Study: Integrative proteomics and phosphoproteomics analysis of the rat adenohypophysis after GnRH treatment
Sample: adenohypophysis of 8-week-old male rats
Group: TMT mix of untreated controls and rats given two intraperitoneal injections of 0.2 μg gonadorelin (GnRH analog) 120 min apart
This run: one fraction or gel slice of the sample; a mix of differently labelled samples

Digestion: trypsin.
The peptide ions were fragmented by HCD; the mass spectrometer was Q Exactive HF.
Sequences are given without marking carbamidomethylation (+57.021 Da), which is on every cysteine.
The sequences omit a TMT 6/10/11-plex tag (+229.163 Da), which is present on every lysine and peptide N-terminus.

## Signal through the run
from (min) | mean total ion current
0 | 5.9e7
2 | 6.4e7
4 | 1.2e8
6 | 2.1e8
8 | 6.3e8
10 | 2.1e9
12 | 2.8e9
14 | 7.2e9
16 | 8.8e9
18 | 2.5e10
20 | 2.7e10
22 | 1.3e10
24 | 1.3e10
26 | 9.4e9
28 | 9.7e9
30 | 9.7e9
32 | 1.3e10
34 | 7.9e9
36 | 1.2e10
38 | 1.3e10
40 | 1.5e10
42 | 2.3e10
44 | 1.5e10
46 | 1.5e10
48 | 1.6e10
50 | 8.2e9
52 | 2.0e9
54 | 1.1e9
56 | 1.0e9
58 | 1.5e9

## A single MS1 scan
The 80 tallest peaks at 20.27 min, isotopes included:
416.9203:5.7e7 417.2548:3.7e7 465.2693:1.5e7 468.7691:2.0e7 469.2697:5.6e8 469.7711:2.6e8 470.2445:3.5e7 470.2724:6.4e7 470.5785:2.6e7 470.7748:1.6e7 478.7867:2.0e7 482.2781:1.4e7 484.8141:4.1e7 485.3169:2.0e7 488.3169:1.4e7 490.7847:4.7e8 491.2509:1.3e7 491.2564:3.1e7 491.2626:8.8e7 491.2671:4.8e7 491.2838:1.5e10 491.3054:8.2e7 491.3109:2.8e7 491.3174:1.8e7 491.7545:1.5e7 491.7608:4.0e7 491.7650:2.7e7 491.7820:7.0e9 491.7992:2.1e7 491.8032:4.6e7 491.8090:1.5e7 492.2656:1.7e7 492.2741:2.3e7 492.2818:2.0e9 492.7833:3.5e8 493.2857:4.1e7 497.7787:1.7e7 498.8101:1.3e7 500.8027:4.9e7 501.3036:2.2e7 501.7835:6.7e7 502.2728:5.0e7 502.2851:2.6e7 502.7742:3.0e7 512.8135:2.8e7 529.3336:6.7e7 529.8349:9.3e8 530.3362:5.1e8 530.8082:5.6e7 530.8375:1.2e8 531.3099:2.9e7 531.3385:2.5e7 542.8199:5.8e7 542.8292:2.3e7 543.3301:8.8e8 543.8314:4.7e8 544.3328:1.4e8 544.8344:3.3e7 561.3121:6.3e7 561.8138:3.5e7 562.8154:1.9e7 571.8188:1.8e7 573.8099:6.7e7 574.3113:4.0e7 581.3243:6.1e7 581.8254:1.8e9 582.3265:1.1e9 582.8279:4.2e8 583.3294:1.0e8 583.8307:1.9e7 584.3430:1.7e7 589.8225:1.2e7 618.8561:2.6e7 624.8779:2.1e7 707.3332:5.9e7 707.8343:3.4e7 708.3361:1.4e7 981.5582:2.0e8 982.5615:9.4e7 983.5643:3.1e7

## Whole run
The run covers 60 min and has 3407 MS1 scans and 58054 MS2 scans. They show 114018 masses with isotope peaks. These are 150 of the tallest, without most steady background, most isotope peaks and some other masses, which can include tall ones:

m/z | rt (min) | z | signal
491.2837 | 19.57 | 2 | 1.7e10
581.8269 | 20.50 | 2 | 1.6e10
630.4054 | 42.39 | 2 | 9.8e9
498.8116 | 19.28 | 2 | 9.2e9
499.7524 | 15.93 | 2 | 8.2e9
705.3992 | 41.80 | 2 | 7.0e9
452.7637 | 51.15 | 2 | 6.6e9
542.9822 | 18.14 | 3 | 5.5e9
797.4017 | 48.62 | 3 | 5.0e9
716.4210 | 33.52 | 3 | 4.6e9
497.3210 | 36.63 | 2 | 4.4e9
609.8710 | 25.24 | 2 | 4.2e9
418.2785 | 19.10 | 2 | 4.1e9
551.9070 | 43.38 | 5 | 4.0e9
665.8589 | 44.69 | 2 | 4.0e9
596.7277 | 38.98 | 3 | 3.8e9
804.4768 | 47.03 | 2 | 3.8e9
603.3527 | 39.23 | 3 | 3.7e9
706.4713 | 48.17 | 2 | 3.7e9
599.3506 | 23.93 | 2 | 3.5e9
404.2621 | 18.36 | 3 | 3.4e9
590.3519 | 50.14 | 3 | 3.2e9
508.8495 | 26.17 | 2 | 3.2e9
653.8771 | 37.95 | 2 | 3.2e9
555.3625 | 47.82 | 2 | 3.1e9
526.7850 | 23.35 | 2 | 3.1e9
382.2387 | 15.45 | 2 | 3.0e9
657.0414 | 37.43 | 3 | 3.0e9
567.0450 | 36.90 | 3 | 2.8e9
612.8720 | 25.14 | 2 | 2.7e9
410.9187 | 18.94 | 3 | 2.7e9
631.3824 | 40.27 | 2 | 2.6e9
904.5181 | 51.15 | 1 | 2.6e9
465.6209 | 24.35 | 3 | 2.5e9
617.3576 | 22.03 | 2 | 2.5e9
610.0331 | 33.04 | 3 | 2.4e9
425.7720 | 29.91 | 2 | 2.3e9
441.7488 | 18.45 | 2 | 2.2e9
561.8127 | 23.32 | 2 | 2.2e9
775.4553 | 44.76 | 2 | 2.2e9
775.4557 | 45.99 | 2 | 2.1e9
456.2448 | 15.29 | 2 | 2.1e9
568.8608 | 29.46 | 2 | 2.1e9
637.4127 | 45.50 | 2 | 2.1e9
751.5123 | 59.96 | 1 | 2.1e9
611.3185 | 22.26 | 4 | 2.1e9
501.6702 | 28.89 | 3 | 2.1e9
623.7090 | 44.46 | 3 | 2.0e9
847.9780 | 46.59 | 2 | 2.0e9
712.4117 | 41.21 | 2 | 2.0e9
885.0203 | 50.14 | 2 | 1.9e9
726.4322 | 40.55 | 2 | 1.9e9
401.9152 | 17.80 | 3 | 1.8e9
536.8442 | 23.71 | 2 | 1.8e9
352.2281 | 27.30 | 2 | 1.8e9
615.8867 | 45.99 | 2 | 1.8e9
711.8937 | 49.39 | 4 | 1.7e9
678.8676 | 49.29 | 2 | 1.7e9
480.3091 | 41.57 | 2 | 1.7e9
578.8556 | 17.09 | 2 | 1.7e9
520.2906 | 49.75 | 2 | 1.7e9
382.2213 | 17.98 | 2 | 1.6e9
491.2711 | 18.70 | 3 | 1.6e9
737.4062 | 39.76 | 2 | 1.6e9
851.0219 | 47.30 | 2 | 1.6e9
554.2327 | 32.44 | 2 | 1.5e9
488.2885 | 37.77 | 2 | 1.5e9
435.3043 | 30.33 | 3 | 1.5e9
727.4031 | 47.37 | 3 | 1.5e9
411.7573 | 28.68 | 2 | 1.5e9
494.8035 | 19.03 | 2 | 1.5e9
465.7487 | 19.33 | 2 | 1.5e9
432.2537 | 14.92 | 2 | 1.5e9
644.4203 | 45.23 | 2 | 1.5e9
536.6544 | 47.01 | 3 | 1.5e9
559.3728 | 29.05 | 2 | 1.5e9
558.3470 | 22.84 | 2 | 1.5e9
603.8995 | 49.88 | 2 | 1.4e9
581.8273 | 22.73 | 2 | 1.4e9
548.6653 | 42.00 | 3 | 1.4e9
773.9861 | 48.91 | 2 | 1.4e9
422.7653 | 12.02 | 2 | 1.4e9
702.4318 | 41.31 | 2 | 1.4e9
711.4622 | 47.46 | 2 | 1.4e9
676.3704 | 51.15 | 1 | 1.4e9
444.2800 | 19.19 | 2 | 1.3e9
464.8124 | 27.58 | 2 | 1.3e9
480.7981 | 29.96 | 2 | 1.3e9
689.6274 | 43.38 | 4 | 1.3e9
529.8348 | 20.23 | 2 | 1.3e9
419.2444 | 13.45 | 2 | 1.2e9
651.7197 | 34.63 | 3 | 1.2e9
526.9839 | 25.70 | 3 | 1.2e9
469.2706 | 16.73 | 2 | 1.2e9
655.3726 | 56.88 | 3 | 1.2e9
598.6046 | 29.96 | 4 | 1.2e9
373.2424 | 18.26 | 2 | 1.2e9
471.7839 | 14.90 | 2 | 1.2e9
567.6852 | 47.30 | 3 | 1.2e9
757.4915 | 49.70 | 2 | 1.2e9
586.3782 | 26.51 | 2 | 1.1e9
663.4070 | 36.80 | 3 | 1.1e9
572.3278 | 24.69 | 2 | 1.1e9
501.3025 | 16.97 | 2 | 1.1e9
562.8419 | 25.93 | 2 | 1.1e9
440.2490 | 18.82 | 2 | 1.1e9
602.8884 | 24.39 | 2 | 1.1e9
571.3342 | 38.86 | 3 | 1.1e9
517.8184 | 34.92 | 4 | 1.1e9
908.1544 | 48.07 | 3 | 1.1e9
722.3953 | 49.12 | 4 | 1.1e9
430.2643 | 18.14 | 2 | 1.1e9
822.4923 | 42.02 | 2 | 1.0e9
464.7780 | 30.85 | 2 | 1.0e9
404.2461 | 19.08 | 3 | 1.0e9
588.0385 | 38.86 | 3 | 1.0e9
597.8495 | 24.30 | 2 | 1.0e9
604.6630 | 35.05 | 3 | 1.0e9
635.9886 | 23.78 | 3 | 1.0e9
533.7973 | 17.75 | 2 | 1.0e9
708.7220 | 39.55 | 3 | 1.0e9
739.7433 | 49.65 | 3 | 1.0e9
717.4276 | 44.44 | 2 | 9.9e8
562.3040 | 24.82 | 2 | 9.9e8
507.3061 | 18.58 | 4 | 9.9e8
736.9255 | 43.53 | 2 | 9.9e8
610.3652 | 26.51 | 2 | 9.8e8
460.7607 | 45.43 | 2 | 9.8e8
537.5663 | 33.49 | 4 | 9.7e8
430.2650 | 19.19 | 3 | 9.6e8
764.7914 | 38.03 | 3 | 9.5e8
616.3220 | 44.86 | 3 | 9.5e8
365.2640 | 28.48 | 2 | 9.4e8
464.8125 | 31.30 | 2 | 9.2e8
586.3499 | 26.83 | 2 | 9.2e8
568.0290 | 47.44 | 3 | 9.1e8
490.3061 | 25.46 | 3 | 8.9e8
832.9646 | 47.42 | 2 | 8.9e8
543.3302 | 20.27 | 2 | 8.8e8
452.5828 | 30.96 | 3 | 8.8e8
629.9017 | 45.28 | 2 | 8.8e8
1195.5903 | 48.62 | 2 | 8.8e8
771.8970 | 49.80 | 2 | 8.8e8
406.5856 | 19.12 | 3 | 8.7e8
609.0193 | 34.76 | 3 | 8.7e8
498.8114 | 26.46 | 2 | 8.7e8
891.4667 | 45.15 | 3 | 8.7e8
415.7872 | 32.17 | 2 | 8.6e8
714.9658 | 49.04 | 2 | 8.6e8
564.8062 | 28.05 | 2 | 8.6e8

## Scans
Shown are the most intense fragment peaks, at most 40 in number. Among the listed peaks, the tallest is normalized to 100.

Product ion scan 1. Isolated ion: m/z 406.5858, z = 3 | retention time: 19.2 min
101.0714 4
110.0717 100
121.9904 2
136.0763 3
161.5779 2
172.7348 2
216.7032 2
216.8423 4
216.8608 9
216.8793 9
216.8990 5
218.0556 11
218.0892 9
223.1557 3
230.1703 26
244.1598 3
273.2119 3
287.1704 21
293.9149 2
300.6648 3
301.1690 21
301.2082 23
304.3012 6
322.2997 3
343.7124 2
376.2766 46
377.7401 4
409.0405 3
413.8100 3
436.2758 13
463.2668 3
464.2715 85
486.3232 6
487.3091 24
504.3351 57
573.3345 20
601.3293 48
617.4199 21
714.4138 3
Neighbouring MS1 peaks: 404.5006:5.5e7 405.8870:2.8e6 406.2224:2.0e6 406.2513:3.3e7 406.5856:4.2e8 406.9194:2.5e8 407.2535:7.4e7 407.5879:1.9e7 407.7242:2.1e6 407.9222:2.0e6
Peak assignments: 376.2766 is y1, 617.4199 is y4, 377.7401 is y5++, 301.2082 is b1, 464.2715 is b2, 601.3293 is b3, 301.1690 is b3++, 273.2119 is a1, 436.2758 is a2, 573.3345 is a3, 110.0717 is immonium H, 136.0763 is immonium Y, 230.1703 is cleaved tag
What it could be:
#1 AYHAGLK (0.80)

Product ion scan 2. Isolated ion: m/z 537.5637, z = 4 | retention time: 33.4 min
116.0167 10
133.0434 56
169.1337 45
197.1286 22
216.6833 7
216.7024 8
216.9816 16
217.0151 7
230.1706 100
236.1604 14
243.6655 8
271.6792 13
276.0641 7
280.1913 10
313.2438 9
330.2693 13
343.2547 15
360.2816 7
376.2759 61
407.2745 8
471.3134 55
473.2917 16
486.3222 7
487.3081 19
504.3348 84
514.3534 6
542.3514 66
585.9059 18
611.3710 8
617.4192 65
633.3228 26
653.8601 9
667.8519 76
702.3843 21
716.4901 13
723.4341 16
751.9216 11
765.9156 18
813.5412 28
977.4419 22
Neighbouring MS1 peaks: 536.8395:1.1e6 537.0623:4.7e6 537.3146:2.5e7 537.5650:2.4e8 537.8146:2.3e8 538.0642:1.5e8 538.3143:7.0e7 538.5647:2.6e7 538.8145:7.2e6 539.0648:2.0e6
Peak assignments: 376.2759 is y1, 504.3348 is y2, 617.4192 is y3, 716.4901 is y4, 813.5412 is y5, 407.2745 is y5++, 585.9059 is y6++, 723.4341 is y8++, 343.2547 is b1, 471.3134 is b2, 542.3514 is b3, 702.3843 is b4, 977.4419 is b6, 667.8519 is b7++, 765.9156 is b9++, 486.3222 is y2-H2O, 487.3081 is y2-NH3, 514.3534 is a3, 169.1337 is internal PV-CO, 197.1286 is internal PV, 276.0641 is internal CD, 473.2917 is internal DK, 633.3228 is internal CDK, 133.0434 is immonium C(cam), 230.1706 is cleaved tag
What it could be:
#1 LQACCDKPVLQK (0.99)

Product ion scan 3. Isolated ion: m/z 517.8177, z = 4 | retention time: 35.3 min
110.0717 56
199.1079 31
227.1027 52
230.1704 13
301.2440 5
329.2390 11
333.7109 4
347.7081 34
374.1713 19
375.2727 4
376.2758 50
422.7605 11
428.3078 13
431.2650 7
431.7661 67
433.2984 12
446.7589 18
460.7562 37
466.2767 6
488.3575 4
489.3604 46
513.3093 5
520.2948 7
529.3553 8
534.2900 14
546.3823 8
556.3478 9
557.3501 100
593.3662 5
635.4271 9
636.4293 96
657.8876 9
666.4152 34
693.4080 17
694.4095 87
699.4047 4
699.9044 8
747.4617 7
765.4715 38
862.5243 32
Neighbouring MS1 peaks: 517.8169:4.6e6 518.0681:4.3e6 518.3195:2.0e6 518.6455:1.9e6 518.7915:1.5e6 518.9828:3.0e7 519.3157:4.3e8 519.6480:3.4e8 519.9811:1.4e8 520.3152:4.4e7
Peak assignments: 376.2758 is y1, 433.2984 is y2, 546.3823 is y3, 593.3662 is b7++, 657.8876 is b8++, 693.4080 is b9++, 529.3553 is y3-NH3, 666.4152 is y4-NH3, 333.7109 is y4-NH3++, 513.3093 is parent-H2O++++, 110.0717 is immonium H, 230.1704 is cleaved tag
What it could be:
#1 KLDEAVAEAHLGK (0.99)

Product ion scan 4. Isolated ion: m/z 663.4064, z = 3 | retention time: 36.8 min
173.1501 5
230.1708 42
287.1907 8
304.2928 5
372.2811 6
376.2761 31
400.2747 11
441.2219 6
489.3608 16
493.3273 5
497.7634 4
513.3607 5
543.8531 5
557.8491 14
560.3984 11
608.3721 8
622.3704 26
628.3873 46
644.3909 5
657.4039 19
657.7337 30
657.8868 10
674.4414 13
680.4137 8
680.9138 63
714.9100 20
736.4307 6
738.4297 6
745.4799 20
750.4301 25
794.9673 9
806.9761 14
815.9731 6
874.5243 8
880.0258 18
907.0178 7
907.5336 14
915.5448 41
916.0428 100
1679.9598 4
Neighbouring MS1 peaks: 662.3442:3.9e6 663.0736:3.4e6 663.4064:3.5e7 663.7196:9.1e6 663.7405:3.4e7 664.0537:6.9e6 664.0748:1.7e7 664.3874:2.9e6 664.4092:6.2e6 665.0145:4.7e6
Peak assignments: 376.2761 is y1, 489.3608 is y2, 560.3984 is y3, 674.4414 is y4, 745.4799 is y5, 874.5243 is y6, 680.9138 is y8++, 738.4297 is y9++, 794.9673 is y10++, 287.1907 is b1, 400.2747 is b2, 513.3607 is b3, 628.3873 is b4, 493.3273 is b5++, 557.8491 is b6++, 622.3704 is b7++, 657.8868 is b8++, 714.9100 is b9++, 750.4301 is b10++, 806.9761 is b11++, 372.2811 is a2, 657.4039 is parent-H2O+++, 657.7337 is parent-NH3+++, 230.1708 is cleaved tag
What it could be:
#1 GILDKEEANAIK (0.99)

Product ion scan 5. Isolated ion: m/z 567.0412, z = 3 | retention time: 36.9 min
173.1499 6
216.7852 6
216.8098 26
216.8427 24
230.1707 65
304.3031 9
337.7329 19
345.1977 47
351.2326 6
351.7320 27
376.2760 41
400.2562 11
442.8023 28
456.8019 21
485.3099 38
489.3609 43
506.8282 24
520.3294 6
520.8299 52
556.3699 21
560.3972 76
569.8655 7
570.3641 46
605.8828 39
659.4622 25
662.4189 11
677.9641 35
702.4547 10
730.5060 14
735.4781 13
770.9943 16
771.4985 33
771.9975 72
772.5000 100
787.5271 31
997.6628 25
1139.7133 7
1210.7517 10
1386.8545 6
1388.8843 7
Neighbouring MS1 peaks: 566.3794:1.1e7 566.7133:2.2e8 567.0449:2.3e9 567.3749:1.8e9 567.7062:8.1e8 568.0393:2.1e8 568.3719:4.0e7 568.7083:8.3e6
Peak assignments: 376.2760 is y1, 489.3609 is y2, 560.3972 is y3, 659.4622 is y4, 730.5060 is y5, 787.5271 is y6, 997.6628 is y8, 677.9641 is y9++, 345.1977 is b1, 702.4547 is b2, 351.7320 is b2++, 400.2562 is b3++, 456.8019 is b4++, 485.3099 is b5++, 520.8299 is b6++, 1139.7133 is b7, 570.3641 is b7++, 1210.7517 is b8, 605.8828 is b8++, 662.4189 is b9++, 230.1707 is cleaved tag
What it could be:
#1 DKPLGAVALK (0.99)

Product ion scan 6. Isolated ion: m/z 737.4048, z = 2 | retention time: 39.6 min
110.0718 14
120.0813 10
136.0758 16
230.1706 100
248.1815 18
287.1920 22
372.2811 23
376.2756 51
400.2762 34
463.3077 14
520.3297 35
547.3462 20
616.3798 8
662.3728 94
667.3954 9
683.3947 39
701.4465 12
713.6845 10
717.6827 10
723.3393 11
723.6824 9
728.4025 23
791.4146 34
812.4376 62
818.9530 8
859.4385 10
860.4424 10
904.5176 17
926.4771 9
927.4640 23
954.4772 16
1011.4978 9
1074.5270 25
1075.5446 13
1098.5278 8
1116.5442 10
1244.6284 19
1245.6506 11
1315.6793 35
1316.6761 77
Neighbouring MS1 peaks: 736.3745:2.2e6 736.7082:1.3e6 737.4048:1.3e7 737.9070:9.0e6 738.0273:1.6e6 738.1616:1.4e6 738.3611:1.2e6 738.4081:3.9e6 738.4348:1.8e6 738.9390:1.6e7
Peak assignments: 376.2756 is y1, 463.3077 is y2, 520.3297 is y3, 683.3947 is y4, 812.4376 is y5, 927.4640 is y6, 1074.5270 is y7, 287.1920 is b1, 400.2762 is b2, 547.3462 is b3, 662.3728 is b4, 791.4146 is b5, 954.4772 is b6, 1011.4978 is b7, 1098.5278 is b8, 372.2811 is a2, 926.4771 is a6, 728.4025 is parent-H2O++, 120.0813 is immonium F, 136.0758 is immonium Y, 230.1706 is cleaved tag
What it could be:
#1 GLFDEYGSK (0.99)

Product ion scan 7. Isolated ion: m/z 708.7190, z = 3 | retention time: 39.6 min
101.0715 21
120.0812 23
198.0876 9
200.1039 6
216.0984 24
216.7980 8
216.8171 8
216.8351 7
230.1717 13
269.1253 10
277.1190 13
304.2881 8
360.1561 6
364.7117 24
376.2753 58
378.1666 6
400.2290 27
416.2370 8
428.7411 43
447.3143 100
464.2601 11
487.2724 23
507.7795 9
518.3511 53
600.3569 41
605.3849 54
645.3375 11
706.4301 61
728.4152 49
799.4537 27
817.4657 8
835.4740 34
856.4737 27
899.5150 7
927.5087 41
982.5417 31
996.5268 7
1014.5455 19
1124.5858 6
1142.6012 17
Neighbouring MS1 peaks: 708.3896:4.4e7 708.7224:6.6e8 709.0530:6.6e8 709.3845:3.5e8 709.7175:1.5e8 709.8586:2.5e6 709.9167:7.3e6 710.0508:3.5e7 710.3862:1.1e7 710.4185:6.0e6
Peak assignments: 376.2753 is y1, 447.3143 is y2, 518.3511 is y3, 605.3849 is y4, 706.4301 is y5, 835.4740 is y6, 982.5417 is y7, 416.2370 is b2, 487.2724 is b3, 600.3569 is b4, 728.4152 is b5, 799.4537 is b6, 856.4737 is b7, 927.5087 is b8, 1014.5455 is b9, 1142.6012 is b10, 817.4657 is y6-H2O, 996.5268 is b9-H2O, 1124.5858 is b10-H2O, 899.5150 is a8, 198.0876 is internal SQ-H2O, 200.1039 is internal QA, 216.0984 is internal SQ, 277.1190 is internal FE, 360.1561 is internal FET-H2O, 378.1666 is internal FET, 101.0715 is immonium Q, 120.0812 is immonium F, 230.1717 is cleaved tag
What it could be:
#1 ADALQAGASQFETSAAK (0.99)

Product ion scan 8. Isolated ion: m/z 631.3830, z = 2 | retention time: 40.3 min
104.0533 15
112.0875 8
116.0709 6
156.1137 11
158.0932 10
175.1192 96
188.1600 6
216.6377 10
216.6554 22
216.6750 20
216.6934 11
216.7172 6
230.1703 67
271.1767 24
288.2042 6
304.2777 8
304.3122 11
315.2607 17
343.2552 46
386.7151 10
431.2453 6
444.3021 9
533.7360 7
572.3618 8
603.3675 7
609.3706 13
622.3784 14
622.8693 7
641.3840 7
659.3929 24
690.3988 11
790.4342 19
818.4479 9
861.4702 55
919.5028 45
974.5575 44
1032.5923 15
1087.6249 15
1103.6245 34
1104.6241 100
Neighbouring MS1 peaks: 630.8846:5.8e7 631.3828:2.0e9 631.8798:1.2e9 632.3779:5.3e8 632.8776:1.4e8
Peak assignments: 175.1192 is y1, 288.2042 is y2, 603.3675 is y5, 690.3988 is y6, 818.4479 is y7, 919.5028 is y8, 343.2552 is b1, 444.3021 is b2, 572.3618 is b3, 659.3929 is b4, 790.4342 is b5, 861.4702 is b6, 974.5575 is b7, 158.0932 is y1-NH3, 271.1767 is y2-NH3, 641.3840 is b4-H2O, 315.2607 is a1, 622.3784 is parent-H2O++, 622.8693 is parent-NH3++, 104.0533 is immonium M, 112.0875 is immonium R-NH3, 230.1703 is cleaved tag
What it could be:
#1 LTQSMAIIR (0.99)

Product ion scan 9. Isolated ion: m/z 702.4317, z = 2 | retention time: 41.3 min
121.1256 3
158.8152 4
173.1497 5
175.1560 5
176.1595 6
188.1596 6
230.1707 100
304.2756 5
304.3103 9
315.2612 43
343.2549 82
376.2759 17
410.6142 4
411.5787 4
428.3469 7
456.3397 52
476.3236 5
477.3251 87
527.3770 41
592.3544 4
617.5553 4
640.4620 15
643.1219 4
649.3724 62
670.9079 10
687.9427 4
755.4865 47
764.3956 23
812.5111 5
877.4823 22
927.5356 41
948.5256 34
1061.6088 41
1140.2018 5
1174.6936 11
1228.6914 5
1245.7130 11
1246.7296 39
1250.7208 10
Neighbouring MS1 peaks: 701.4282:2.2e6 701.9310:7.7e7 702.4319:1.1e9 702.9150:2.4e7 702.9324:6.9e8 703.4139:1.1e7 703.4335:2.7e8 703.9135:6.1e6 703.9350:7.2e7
Peak assignments: 376.2759 is y1, 477.3251 is y2, 592.3544 is y3, 649.3724 is y4, 764.3956 is y5, 877.4823 is y6, 948.5256 is y7, 1061.6088 is y8, 343.2549 is b1, 456.3397 is b2, 527.3770 is b3, 640.4620 is b4, 755.4865 is b5, 812.5111 is b6, 927.5356 is b7, 315.2612 is a1, 428.3469 is a2, 230.1707 is cleaved tag
What it could be:
#1 IIALDGDTK (0.99)

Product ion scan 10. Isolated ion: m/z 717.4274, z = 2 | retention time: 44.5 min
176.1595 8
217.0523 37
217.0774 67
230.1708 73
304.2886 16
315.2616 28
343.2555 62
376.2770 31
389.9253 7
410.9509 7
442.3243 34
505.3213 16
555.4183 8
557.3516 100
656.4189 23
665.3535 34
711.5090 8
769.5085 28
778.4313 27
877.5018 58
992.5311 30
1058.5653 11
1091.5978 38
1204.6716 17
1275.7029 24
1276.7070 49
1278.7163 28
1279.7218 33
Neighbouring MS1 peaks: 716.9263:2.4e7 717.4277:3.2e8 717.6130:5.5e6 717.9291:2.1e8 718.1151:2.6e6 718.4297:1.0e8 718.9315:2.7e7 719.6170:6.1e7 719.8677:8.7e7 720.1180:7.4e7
Peak assignments: 376.2770 is y1, 505.3213 is y2, 665.3535 is y3, 778.4313 is y4, 877.5018 is y5, 992.5311 is y6, 1091.5978 is y7, 343.2555 is b1, 442.3243 is b2, 557.3516 is b3, 656.4189 is b4, 769.5085 is b5, 1058.5653 is b7, 315.2616 is a1, 230.1708 is cleaved tag
What it could be:
#1 LVDVICEK (0.99)

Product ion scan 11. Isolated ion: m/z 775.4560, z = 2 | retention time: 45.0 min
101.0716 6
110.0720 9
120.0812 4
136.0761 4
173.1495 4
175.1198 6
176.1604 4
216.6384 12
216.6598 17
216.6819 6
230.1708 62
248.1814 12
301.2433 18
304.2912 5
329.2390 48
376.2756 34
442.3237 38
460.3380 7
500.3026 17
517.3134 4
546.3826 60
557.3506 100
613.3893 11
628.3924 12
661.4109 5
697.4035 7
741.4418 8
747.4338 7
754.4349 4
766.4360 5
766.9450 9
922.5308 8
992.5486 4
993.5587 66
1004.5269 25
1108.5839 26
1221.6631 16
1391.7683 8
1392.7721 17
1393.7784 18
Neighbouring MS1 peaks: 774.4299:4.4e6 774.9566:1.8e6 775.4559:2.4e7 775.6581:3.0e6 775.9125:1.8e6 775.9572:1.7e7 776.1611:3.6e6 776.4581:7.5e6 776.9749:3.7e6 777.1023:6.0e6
Peak assignments: 376.2756 is y1, 546.3826 is y3, 661.4109 is y4, 1108.5839 is y8, 1221.6631 is y9, 329.2390 is b1, 442.3237 is b2, 1004.5269 is b7, 301.2433 is a1, 766.9450 is parent-NH3++, 120.0812 is immonium F, 230.1708 is cleaved tag
What it could be:
#1 VINAFDDGLK (0.98)

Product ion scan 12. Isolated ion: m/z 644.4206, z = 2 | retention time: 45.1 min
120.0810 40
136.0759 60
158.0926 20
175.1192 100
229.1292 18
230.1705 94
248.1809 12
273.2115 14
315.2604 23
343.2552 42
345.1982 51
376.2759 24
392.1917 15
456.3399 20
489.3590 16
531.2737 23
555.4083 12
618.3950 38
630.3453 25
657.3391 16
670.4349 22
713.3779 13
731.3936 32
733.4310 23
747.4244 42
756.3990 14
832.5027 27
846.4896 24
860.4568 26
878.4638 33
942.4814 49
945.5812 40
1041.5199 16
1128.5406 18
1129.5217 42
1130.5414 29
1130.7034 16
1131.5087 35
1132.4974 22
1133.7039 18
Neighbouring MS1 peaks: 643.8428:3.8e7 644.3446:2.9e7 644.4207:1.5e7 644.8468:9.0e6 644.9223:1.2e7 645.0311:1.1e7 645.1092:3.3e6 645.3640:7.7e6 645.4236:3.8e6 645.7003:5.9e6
Peak assignments: 376.2759 is y1, 489.3590 is y2, 733.4310 is y4, 832.5027 is y5, 945.5812 is y6, 343.2552 is b1, 456.3399 is b2, 555.4083 is b3, 670.4349 is b4, 315.2604 is a1, 230.1705 is cleaved tag
What it could be:
#1 IIVDELK (0.99)
Probably mixed in: DWVTFYAR/2 at m/z 643.84, with 175.1192 is y1, 531.2737 is b2, 630.3453 is b3, 657.3391 is y5, 731.3936 is b4, 878.4638 is b5, 942.4814 is y7, 1041.5199 is b6

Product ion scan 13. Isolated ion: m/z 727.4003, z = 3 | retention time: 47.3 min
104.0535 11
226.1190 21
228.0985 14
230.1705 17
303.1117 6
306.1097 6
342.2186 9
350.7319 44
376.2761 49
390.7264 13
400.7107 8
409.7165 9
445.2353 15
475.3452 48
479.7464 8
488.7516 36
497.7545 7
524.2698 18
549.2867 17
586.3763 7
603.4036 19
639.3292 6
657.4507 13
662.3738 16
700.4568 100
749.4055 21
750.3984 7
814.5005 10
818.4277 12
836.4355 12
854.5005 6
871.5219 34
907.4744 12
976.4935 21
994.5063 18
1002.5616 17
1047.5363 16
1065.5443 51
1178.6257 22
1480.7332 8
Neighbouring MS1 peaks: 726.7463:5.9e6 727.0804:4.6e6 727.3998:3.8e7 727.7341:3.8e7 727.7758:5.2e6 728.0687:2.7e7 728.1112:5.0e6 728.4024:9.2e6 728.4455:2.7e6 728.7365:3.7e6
Peak assignments: 376.2761 is y1, 475.3452 is y2, 603.4036 is y3, 700.4568 is y4, 350.7319 is y4++, 814.5005 is y5, 871.5219 is y6, 1002.5616 is y7, 549.2867 is b3, 662.3738 is b4, 749.4055 is b5, 836.4355 is b6, 907.4744 is b7, 994.5063 is b8, 1065.5443 is b9, 1178.6257 is b10, 1480.7332 is b13, 586.3763 is y3-NH3, 342.2186 is y4-NH3++, 854.5005 is y6-NH3, 818.4277 is b6-H2O, 976.4935 is b8-H2O, 1047.5363 is b9-H2O, 226.1190 is internal PQ, 303.1117 is internal MGN, 104.0535 is immonium M, 230.1705 is cleaved tag
What it could be:
#1 FGDLSSASAIMGNPQVK (0.99)

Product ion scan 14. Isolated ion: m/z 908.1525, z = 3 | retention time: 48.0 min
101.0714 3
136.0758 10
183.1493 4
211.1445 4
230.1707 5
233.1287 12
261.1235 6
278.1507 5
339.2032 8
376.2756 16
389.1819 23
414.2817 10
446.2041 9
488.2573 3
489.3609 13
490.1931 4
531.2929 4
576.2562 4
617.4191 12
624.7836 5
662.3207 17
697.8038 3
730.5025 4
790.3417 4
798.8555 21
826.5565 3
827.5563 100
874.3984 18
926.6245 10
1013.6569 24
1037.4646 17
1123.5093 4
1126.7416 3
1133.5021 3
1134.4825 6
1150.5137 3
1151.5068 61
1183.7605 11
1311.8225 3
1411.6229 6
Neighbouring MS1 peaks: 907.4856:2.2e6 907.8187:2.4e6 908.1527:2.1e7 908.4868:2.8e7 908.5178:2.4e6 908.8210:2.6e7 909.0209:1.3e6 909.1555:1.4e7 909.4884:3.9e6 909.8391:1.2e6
Peak assignments: 376.2756 is y1, 489.3609 is y2, 617.4191 is y3, 730.5025 is y4, 827.5563 is y5, 414.2817 is y5++, 926.6245 is y6, 1013.6569 is y7, 1126.7416 is y8, 1183.7605 is y9, 1311.8225 is y10, 488.2573 is b2, 662.3207 is b4, 874.3984 is b6, 1037.4646 is b7, 1151.5068 is b8, 1411.6229 is b10, 1133.5021 is b8-H2O, 1134.4825 is b8-NH3, 1123.5093 is a8, 183.1493 is internal PL-CO, 211.1445 is internal PL, 233.1287 is internal PY-CO, 261.1235 is internal PY, 339.2032 is internal PLQ, 389.1819 is internal PYQ, 446.2041 is internal PYQG, 490.1931 is internal PDYN, 101.0714 is immonium Q, 136.0758 is immonium Y, 230.1707 is cleaved tag
What it could be:
#1 EESSPDYNPYQGISVPLQLK (0.99)

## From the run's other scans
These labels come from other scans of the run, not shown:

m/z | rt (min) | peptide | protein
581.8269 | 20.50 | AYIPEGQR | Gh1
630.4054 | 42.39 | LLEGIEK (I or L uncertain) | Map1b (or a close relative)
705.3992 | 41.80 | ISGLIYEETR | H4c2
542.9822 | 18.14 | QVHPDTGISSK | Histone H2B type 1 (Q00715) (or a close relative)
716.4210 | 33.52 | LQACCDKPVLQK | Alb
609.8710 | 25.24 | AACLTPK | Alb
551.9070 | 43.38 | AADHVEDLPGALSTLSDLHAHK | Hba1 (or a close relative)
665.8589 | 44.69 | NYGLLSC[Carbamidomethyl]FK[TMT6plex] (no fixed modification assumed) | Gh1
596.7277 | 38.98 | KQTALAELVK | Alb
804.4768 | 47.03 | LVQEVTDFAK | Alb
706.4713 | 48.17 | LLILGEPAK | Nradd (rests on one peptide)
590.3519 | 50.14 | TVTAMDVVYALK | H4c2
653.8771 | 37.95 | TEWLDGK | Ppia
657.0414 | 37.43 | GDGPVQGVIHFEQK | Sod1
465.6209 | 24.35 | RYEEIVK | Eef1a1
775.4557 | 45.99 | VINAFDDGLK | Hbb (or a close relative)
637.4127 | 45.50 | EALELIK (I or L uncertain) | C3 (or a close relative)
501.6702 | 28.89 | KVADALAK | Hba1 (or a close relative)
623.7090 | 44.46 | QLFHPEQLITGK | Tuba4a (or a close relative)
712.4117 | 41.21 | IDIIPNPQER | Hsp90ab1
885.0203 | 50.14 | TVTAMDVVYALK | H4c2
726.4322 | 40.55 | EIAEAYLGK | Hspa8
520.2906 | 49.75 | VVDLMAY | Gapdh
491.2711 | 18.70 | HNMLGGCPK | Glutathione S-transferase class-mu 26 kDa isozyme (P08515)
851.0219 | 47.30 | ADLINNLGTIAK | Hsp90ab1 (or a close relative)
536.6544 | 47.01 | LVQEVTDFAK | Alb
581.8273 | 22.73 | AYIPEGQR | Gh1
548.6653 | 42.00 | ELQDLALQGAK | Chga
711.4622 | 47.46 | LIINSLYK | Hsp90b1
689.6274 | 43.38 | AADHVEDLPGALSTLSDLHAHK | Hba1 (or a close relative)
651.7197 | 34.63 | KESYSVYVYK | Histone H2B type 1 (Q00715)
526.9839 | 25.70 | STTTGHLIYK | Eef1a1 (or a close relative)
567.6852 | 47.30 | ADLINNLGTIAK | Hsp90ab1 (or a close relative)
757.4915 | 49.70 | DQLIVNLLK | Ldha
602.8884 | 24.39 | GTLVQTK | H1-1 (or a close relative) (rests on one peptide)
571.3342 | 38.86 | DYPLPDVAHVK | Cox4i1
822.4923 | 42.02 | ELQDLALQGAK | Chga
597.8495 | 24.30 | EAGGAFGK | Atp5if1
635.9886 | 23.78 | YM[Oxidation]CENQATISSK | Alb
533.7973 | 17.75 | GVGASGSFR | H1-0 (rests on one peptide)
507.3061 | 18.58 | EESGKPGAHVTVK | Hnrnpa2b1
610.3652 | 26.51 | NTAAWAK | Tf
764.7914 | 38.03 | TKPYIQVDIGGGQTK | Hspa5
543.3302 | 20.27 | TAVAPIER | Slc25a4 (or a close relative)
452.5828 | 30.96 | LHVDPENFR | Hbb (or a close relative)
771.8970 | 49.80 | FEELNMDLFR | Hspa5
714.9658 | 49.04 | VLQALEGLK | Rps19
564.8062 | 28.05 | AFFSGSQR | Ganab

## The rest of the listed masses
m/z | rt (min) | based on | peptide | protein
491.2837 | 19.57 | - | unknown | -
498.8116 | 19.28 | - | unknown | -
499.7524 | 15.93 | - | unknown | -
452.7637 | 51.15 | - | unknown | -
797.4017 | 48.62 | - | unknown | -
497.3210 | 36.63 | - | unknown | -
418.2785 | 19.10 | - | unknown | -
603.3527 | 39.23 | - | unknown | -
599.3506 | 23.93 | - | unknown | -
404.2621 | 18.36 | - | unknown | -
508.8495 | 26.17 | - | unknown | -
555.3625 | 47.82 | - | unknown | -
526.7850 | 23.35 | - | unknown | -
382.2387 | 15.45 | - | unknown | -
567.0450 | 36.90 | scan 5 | DKPLGAVALK | malE
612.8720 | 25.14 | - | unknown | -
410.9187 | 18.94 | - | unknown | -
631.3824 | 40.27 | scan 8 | LTQSMAIIR | Glutathione S-transferase class-mu 26 kDa isozyme (P08515)
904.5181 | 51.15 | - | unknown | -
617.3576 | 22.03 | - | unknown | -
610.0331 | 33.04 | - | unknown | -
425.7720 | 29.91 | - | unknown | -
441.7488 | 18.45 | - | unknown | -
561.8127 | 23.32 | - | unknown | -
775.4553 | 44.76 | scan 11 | VINAFDDGLK | Hbb (or a close relative)
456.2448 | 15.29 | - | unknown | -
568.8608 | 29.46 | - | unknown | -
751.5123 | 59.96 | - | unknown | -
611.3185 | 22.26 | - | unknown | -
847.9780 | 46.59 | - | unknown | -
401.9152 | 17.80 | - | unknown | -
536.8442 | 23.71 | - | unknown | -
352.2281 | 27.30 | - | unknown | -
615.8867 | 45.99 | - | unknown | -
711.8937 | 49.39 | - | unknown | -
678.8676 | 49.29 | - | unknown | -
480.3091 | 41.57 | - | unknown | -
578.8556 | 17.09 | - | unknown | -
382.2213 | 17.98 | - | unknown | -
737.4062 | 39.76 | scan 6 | GLFDEYGSK | Hsp90b1
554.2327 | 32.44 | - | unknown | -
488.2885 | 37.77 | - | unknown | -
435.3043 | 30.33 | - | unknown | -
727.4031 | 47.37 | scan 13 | FGDLSSASAIMGNPQVK | Hemoglobin subunit beta-2 (P11517) (or a close relative)
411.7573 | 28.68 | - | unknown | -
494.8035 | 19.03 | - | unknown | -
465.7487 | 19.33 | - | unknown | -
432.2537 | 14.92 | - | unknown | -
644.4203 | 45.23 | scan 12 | IIVDELK | Rack1
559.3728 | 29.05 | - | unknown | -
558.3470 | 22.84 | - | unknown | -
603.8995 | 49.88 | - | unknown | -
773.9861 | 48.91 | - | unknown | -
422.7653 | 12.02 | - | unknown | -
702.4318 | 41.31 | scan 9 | IIALDGDTK | Tkt
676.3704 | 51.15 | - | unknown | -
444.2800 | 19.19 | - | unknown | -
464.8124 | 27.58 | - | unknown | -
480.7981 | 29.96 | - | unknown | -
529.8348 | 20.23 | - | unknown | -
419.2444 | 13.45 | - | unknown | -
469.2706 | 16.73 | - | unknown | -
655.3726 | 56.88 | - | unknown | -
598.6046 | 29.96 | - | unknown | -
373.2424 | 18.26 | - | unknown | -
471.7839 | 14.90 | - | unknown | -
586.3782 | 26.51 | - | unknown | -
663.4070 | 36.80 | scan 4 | GILDKEEANAIK | Scg3
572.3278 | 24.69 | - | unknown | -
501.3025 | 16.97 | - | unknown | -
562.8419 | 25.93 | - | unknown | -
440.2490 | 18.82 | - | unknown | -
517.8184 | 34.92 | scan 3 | KLDEAVAEAHLGK | Ahcy
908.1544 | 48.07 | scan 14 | EESSPDYNPYQGISVPLQLK | Scg2
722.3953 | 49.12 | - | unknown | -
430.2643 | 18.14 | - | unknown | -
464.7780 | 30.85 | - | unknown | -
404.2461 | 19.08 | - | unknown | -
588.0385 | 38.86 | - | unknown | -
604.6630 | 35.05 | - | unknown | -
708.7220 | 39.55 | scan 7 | ADALQAGASQFETSAAK | Vamp2 (or a close relative)
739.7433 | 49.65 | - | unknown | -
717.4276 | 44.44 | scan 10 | LVDVICEK | Rab3a
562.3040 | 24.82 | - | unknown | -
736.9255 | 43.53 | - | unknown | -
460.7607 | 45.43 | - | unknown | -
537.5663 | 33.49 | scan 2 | LQACCDKPVLQK | Alb
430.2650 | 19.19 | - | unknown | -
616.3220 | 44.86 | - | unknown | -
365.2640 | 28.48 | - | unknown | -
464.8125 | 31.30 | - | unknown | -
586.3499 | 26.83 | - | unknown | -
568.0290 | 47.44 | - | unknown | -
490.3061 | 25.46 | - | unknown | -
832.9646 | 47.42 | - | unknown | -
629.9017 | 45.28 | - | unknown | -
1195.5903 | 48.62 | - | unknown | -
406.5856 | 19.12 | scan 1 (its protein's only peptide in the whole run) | AYHAGLK (uncertain) | Recql5, if the peptide is right (rests on one peptide)
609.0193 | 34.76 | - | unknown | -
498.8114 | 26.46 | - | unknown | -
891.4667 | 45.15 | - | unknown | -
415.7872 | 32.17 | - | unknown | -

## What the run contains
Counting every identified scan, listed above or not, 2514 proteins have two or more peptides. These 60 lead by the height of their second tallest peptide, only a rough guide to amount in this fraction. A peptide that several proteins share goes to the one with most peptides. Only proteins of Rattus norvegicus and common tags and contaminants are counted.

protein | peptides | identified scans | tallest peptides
Histone H4 (H4c2, P62804) | 8 | 78 | 7.0e9 7.0e9 3.2e9
Albumin (Alb, P02770) | 30 | 82 | 4.6e9 4.2e9 3.8e9
Somatotropin (Gh1, P01244) | 25 | 167 | 1.6e10 4.0e9 6.8e8
Hemoglobin subunit alpha-1/2 (Hba1, P01946) | 21 | 92 | 4.0e9 2.1e9 2.9e8
Glutathione S-transferase class-mu 26 kDa isozyme (P08515, Schistosoma japonicum) | 8 | 26 | 2.6e9 1.6e9 1.2e8
Endoplasmin (Hsp90b1, Q66HD0) | 16 | 29 | 1.6e9 1.4e9 6.5e8
Elongation factor 1-alpha 1 (Eef1a1, P62630) | 17 | 42 | 2.5e9 1.2e9 7.4e8
Endoplasmic reticulum chaperone BiP (Hspa5, P06761) | 16 | 35 | 1.7e9 1.2e9 9.5e8
Heat shock protein HSP 90-beta (Hsp90ab1, P34058) | 18 | 33 | 2.0e9 1.2e9 1.3e8
Histone H2B type 1 (Q00715) | 10 | 32 | 5.5e9 1.2e9 7.2e8
Hemoglobin subunit beta-1 (Hbb, P02091) | 26 | 84 | 2.2e9 8.8e8 8.2e8
Serotransferrin (Tf, P12346) | 17 | 31 | 9.8e8 8.6e8 5.4e8
ADP/ATP translocase 1 (Slc25a4, Q05962) | 11 | 19 | 8.8e8 8.3e8 2.8e8
Adenosylhomocysteinase (Ahcy, P10760) | 10 | 23 | 1.1e9 8.2e8 7.2e8
Heat shock cognate 71 kDa protein (Hspa8, P63018) | 16 | 34 | 1.9e9 7.7e8 9.5e7
Large ribosomal subunit protein eL8 (Rpl7a, P62425) | 4 | 8 | 7.8e8 7.0e8 1.9e7
Peptidyl-prolyl cis-trans isomerase A (Ppia, P10111) | 8 | 15 | 3.2e9 6.9e8 2.9e8
Superoxide dismutase [Cu-Zn] (Sod1, P07632) | 6 | 18 | 3.0e9 6.2e8 2.0e8
Transketolase (Tkt, P50137) | 13 | 41 | 1.4e9 6.0e8 5.3e8
Cytochrome c, somatic (Cycs, P62898) | 4 | 13 | 8.1e8 5.7e8 1.7e8
Glucosidase II alpha subunit (Ganab, D3ZAN3) | 13 | 22 | 8.6e8 5.4e8 4.1e8
Hypoxia up-regulated protein 1 (Hyou1, Q63617) | 14 | 27 | 5.1e8 5.0e8 3.7e8
WD repeat-containing protein 1 (Wdr1, Q5RKI0) | 7 | 19 | 5.9e8 4.8e8 4.2e8
Ubiquitin carboxyl-terminal hydrolase isozyme L1 (Uchl1, Q00981) | 11 | 27 | 6.0e8 4.7e8 2.8e8
Sodium/potassium-transporting ATPase subunit alpha-1 (Atp1a1, P06685) | 11 | 17 | 7.9e8 4.5e8 5.8e7
Elongation factor 1-gamma (Eef1g, Q68FR6) | 6 | 8 | 8.0e8 4.4e8 2.9e8
Clathrin heavy chain 1 (Cltc, P11442) | 24 | 50 | 5.8e8 4.2e8 4.2e8
Dihydropyrimidinase-related protein 2 (Dpysl2, P47942) | 8 | 23 | 6.5e8 3.9e8 1.9e8
Destrin (Dstn, Q7M0E3) | 6 | 13 | 4.8e8 3.9e8 6.9e7
Proteasome activator complex subunit 1 (Psme1, Q63797) | 5 | 8 | 5.2e8 3.9e8 1.7e8
Eukaryotic initiation factor 4A-II (Eif4a2, Q5RKI1) | 4 | 8 | 3.9e8 3.9e8 6.3e6
Glyceraldehyde-3-phosphate dehydrogenase (Gapdh, P04797) | 14 | 45 | 1.7e9 3.7e8 2.1e8
Small ribosomal subunit protein uS3 (Rps3, P62909) | 6 | 13 | 4.8e8 3.7e8 1.4e8
Small ribosomal subunit protein eS4 (Rps4x, P62703) | 3 | 7 | 5.1e8 3.7e8 1.5e7
Heterogeneous nuclear ribonucleoprotein L (Hnrnpl, F1LQ48) | 13 | 32 | 6.5e8 3.6e8 3.4e8
Trifunctional enzyme subunit alpha, mitochondrial (Hadha, Q64428) | 12 | 21 | 4.9e8 3.5e8 2.6e8
Lamin-B1 (Lmnb1, P70615) | 5 | 11 | 4.0e8 3.5e8 1.7e8
Small ribosomal subunit protein eS19 (Rps19, P17074) | 3 | 3 | 8.6e8 3.5e8 3.2e8
Serine/arginine-rich splicing factor 7 (Srsf7, A6H9R6) | 4 | 6 | 8.4e8 3.4e8 2.9e8
Tubulin alpha-4A chain (Tuba4a, Q5XIF6) | 11 | 39 | 2.0e9 3.3e8 2.0e8
Ubiquitin-like modifier-activating enzyme 1 (Uba1, Q5U300) | 14 | 22 | 5.7e8 3.3e8 9.9e7
Fructose-bisphosphate aldolase A (Aldoa, P05065) | 10 | 22 | 3.8e8 3.3e8 2.2e8
Small ribosomal subunit protein eS1 (Rps3a, P49242) | 5 | 9 | 6.6e8 3.3e8 1.2e8
RCG49429 (rCG_49429, A6J305) | 5 | 8 | 5.1e8 3.3e8 1.7e8
Peroxiredoxin-1 (Prdx1, Q63716) | 3 | 4 | 3.7e8 3.3e8 1.9e7
Polypyrimidine tract-binding protein 1 (Ptbp1, Q00438) | 7 | 13 | 4.3e8 3.2e8 2.0e7
Adenosine kinase (Adk, Q64640) | 5 | 8 | 5.0e8 3.2e8 3.2e7
Aldo-keto reductase family 1 member A1 (Akr1a1, P51635) | 4 | 6 | 4.9e8 3.2e8 1.1e8
Transitional endoplasmic reticulum ATPase (Vcp, P46462) | 14 | 20 | 5.3e8 3.1e8 1.7e8
Annexin A6 (Anxa6, P48037) | 9 | 17 | 6.3e8 3.1e8 1.7e8
Cytochrome b-c1 complex subunit 1, mitochondrial (Uqcrc1, Q68FY0) | 3 | 4 | 3.8e8 3.1e8 2.7e5
Secretogranin-2 (Scg2, P10362) | 14 | 35 | 1.1e9 2.9e8 2.5e8
Aconitate hydratase, mitochondrial (Aco2, Q9ER34) | 12 | 19 | 6.5e8 2.9e8 1.8e8
Heterogeneous nuclear ribonucleoprotein U (Hnrnpu, Q6IMY8) | 10 | 16 | 8.3e8 2.9e8 1.4e8
ADP-ribosylation factor 5 (Arf5, P84083) | 3 | 6 | 4.4e8 2.8e8 6.2e6
Heterogeneous nuclear ribonucleoprotein A1 (Hnrnpa1, P04256) | 6 | 11 | 2.9e8 2.7e8 7.1e6
Heterogeneous nuclear ribonucleoprotein A3 (Hnrnpa3, Q6URK4) | 4 | 11 | 6.9e8 2.7e8 6.7e6
ATP synthase F(1) complex subunit alpha, mitochondrial (Atp5f1a, P15999) | 4 | 10 | 1.4e9 2.7e8 9.9e7
Heterogeneous nuclear ribonucleoprotein C (Hnrnpc, G3V9R8) | 5 | 6 | 3.8e8 2.7e8 5.0e6
Cullin-associated NEDD8-dissociated protein 1 (Cand1, P97536) | 10 | 17 | 3.2e8 2.6e8 2.4e8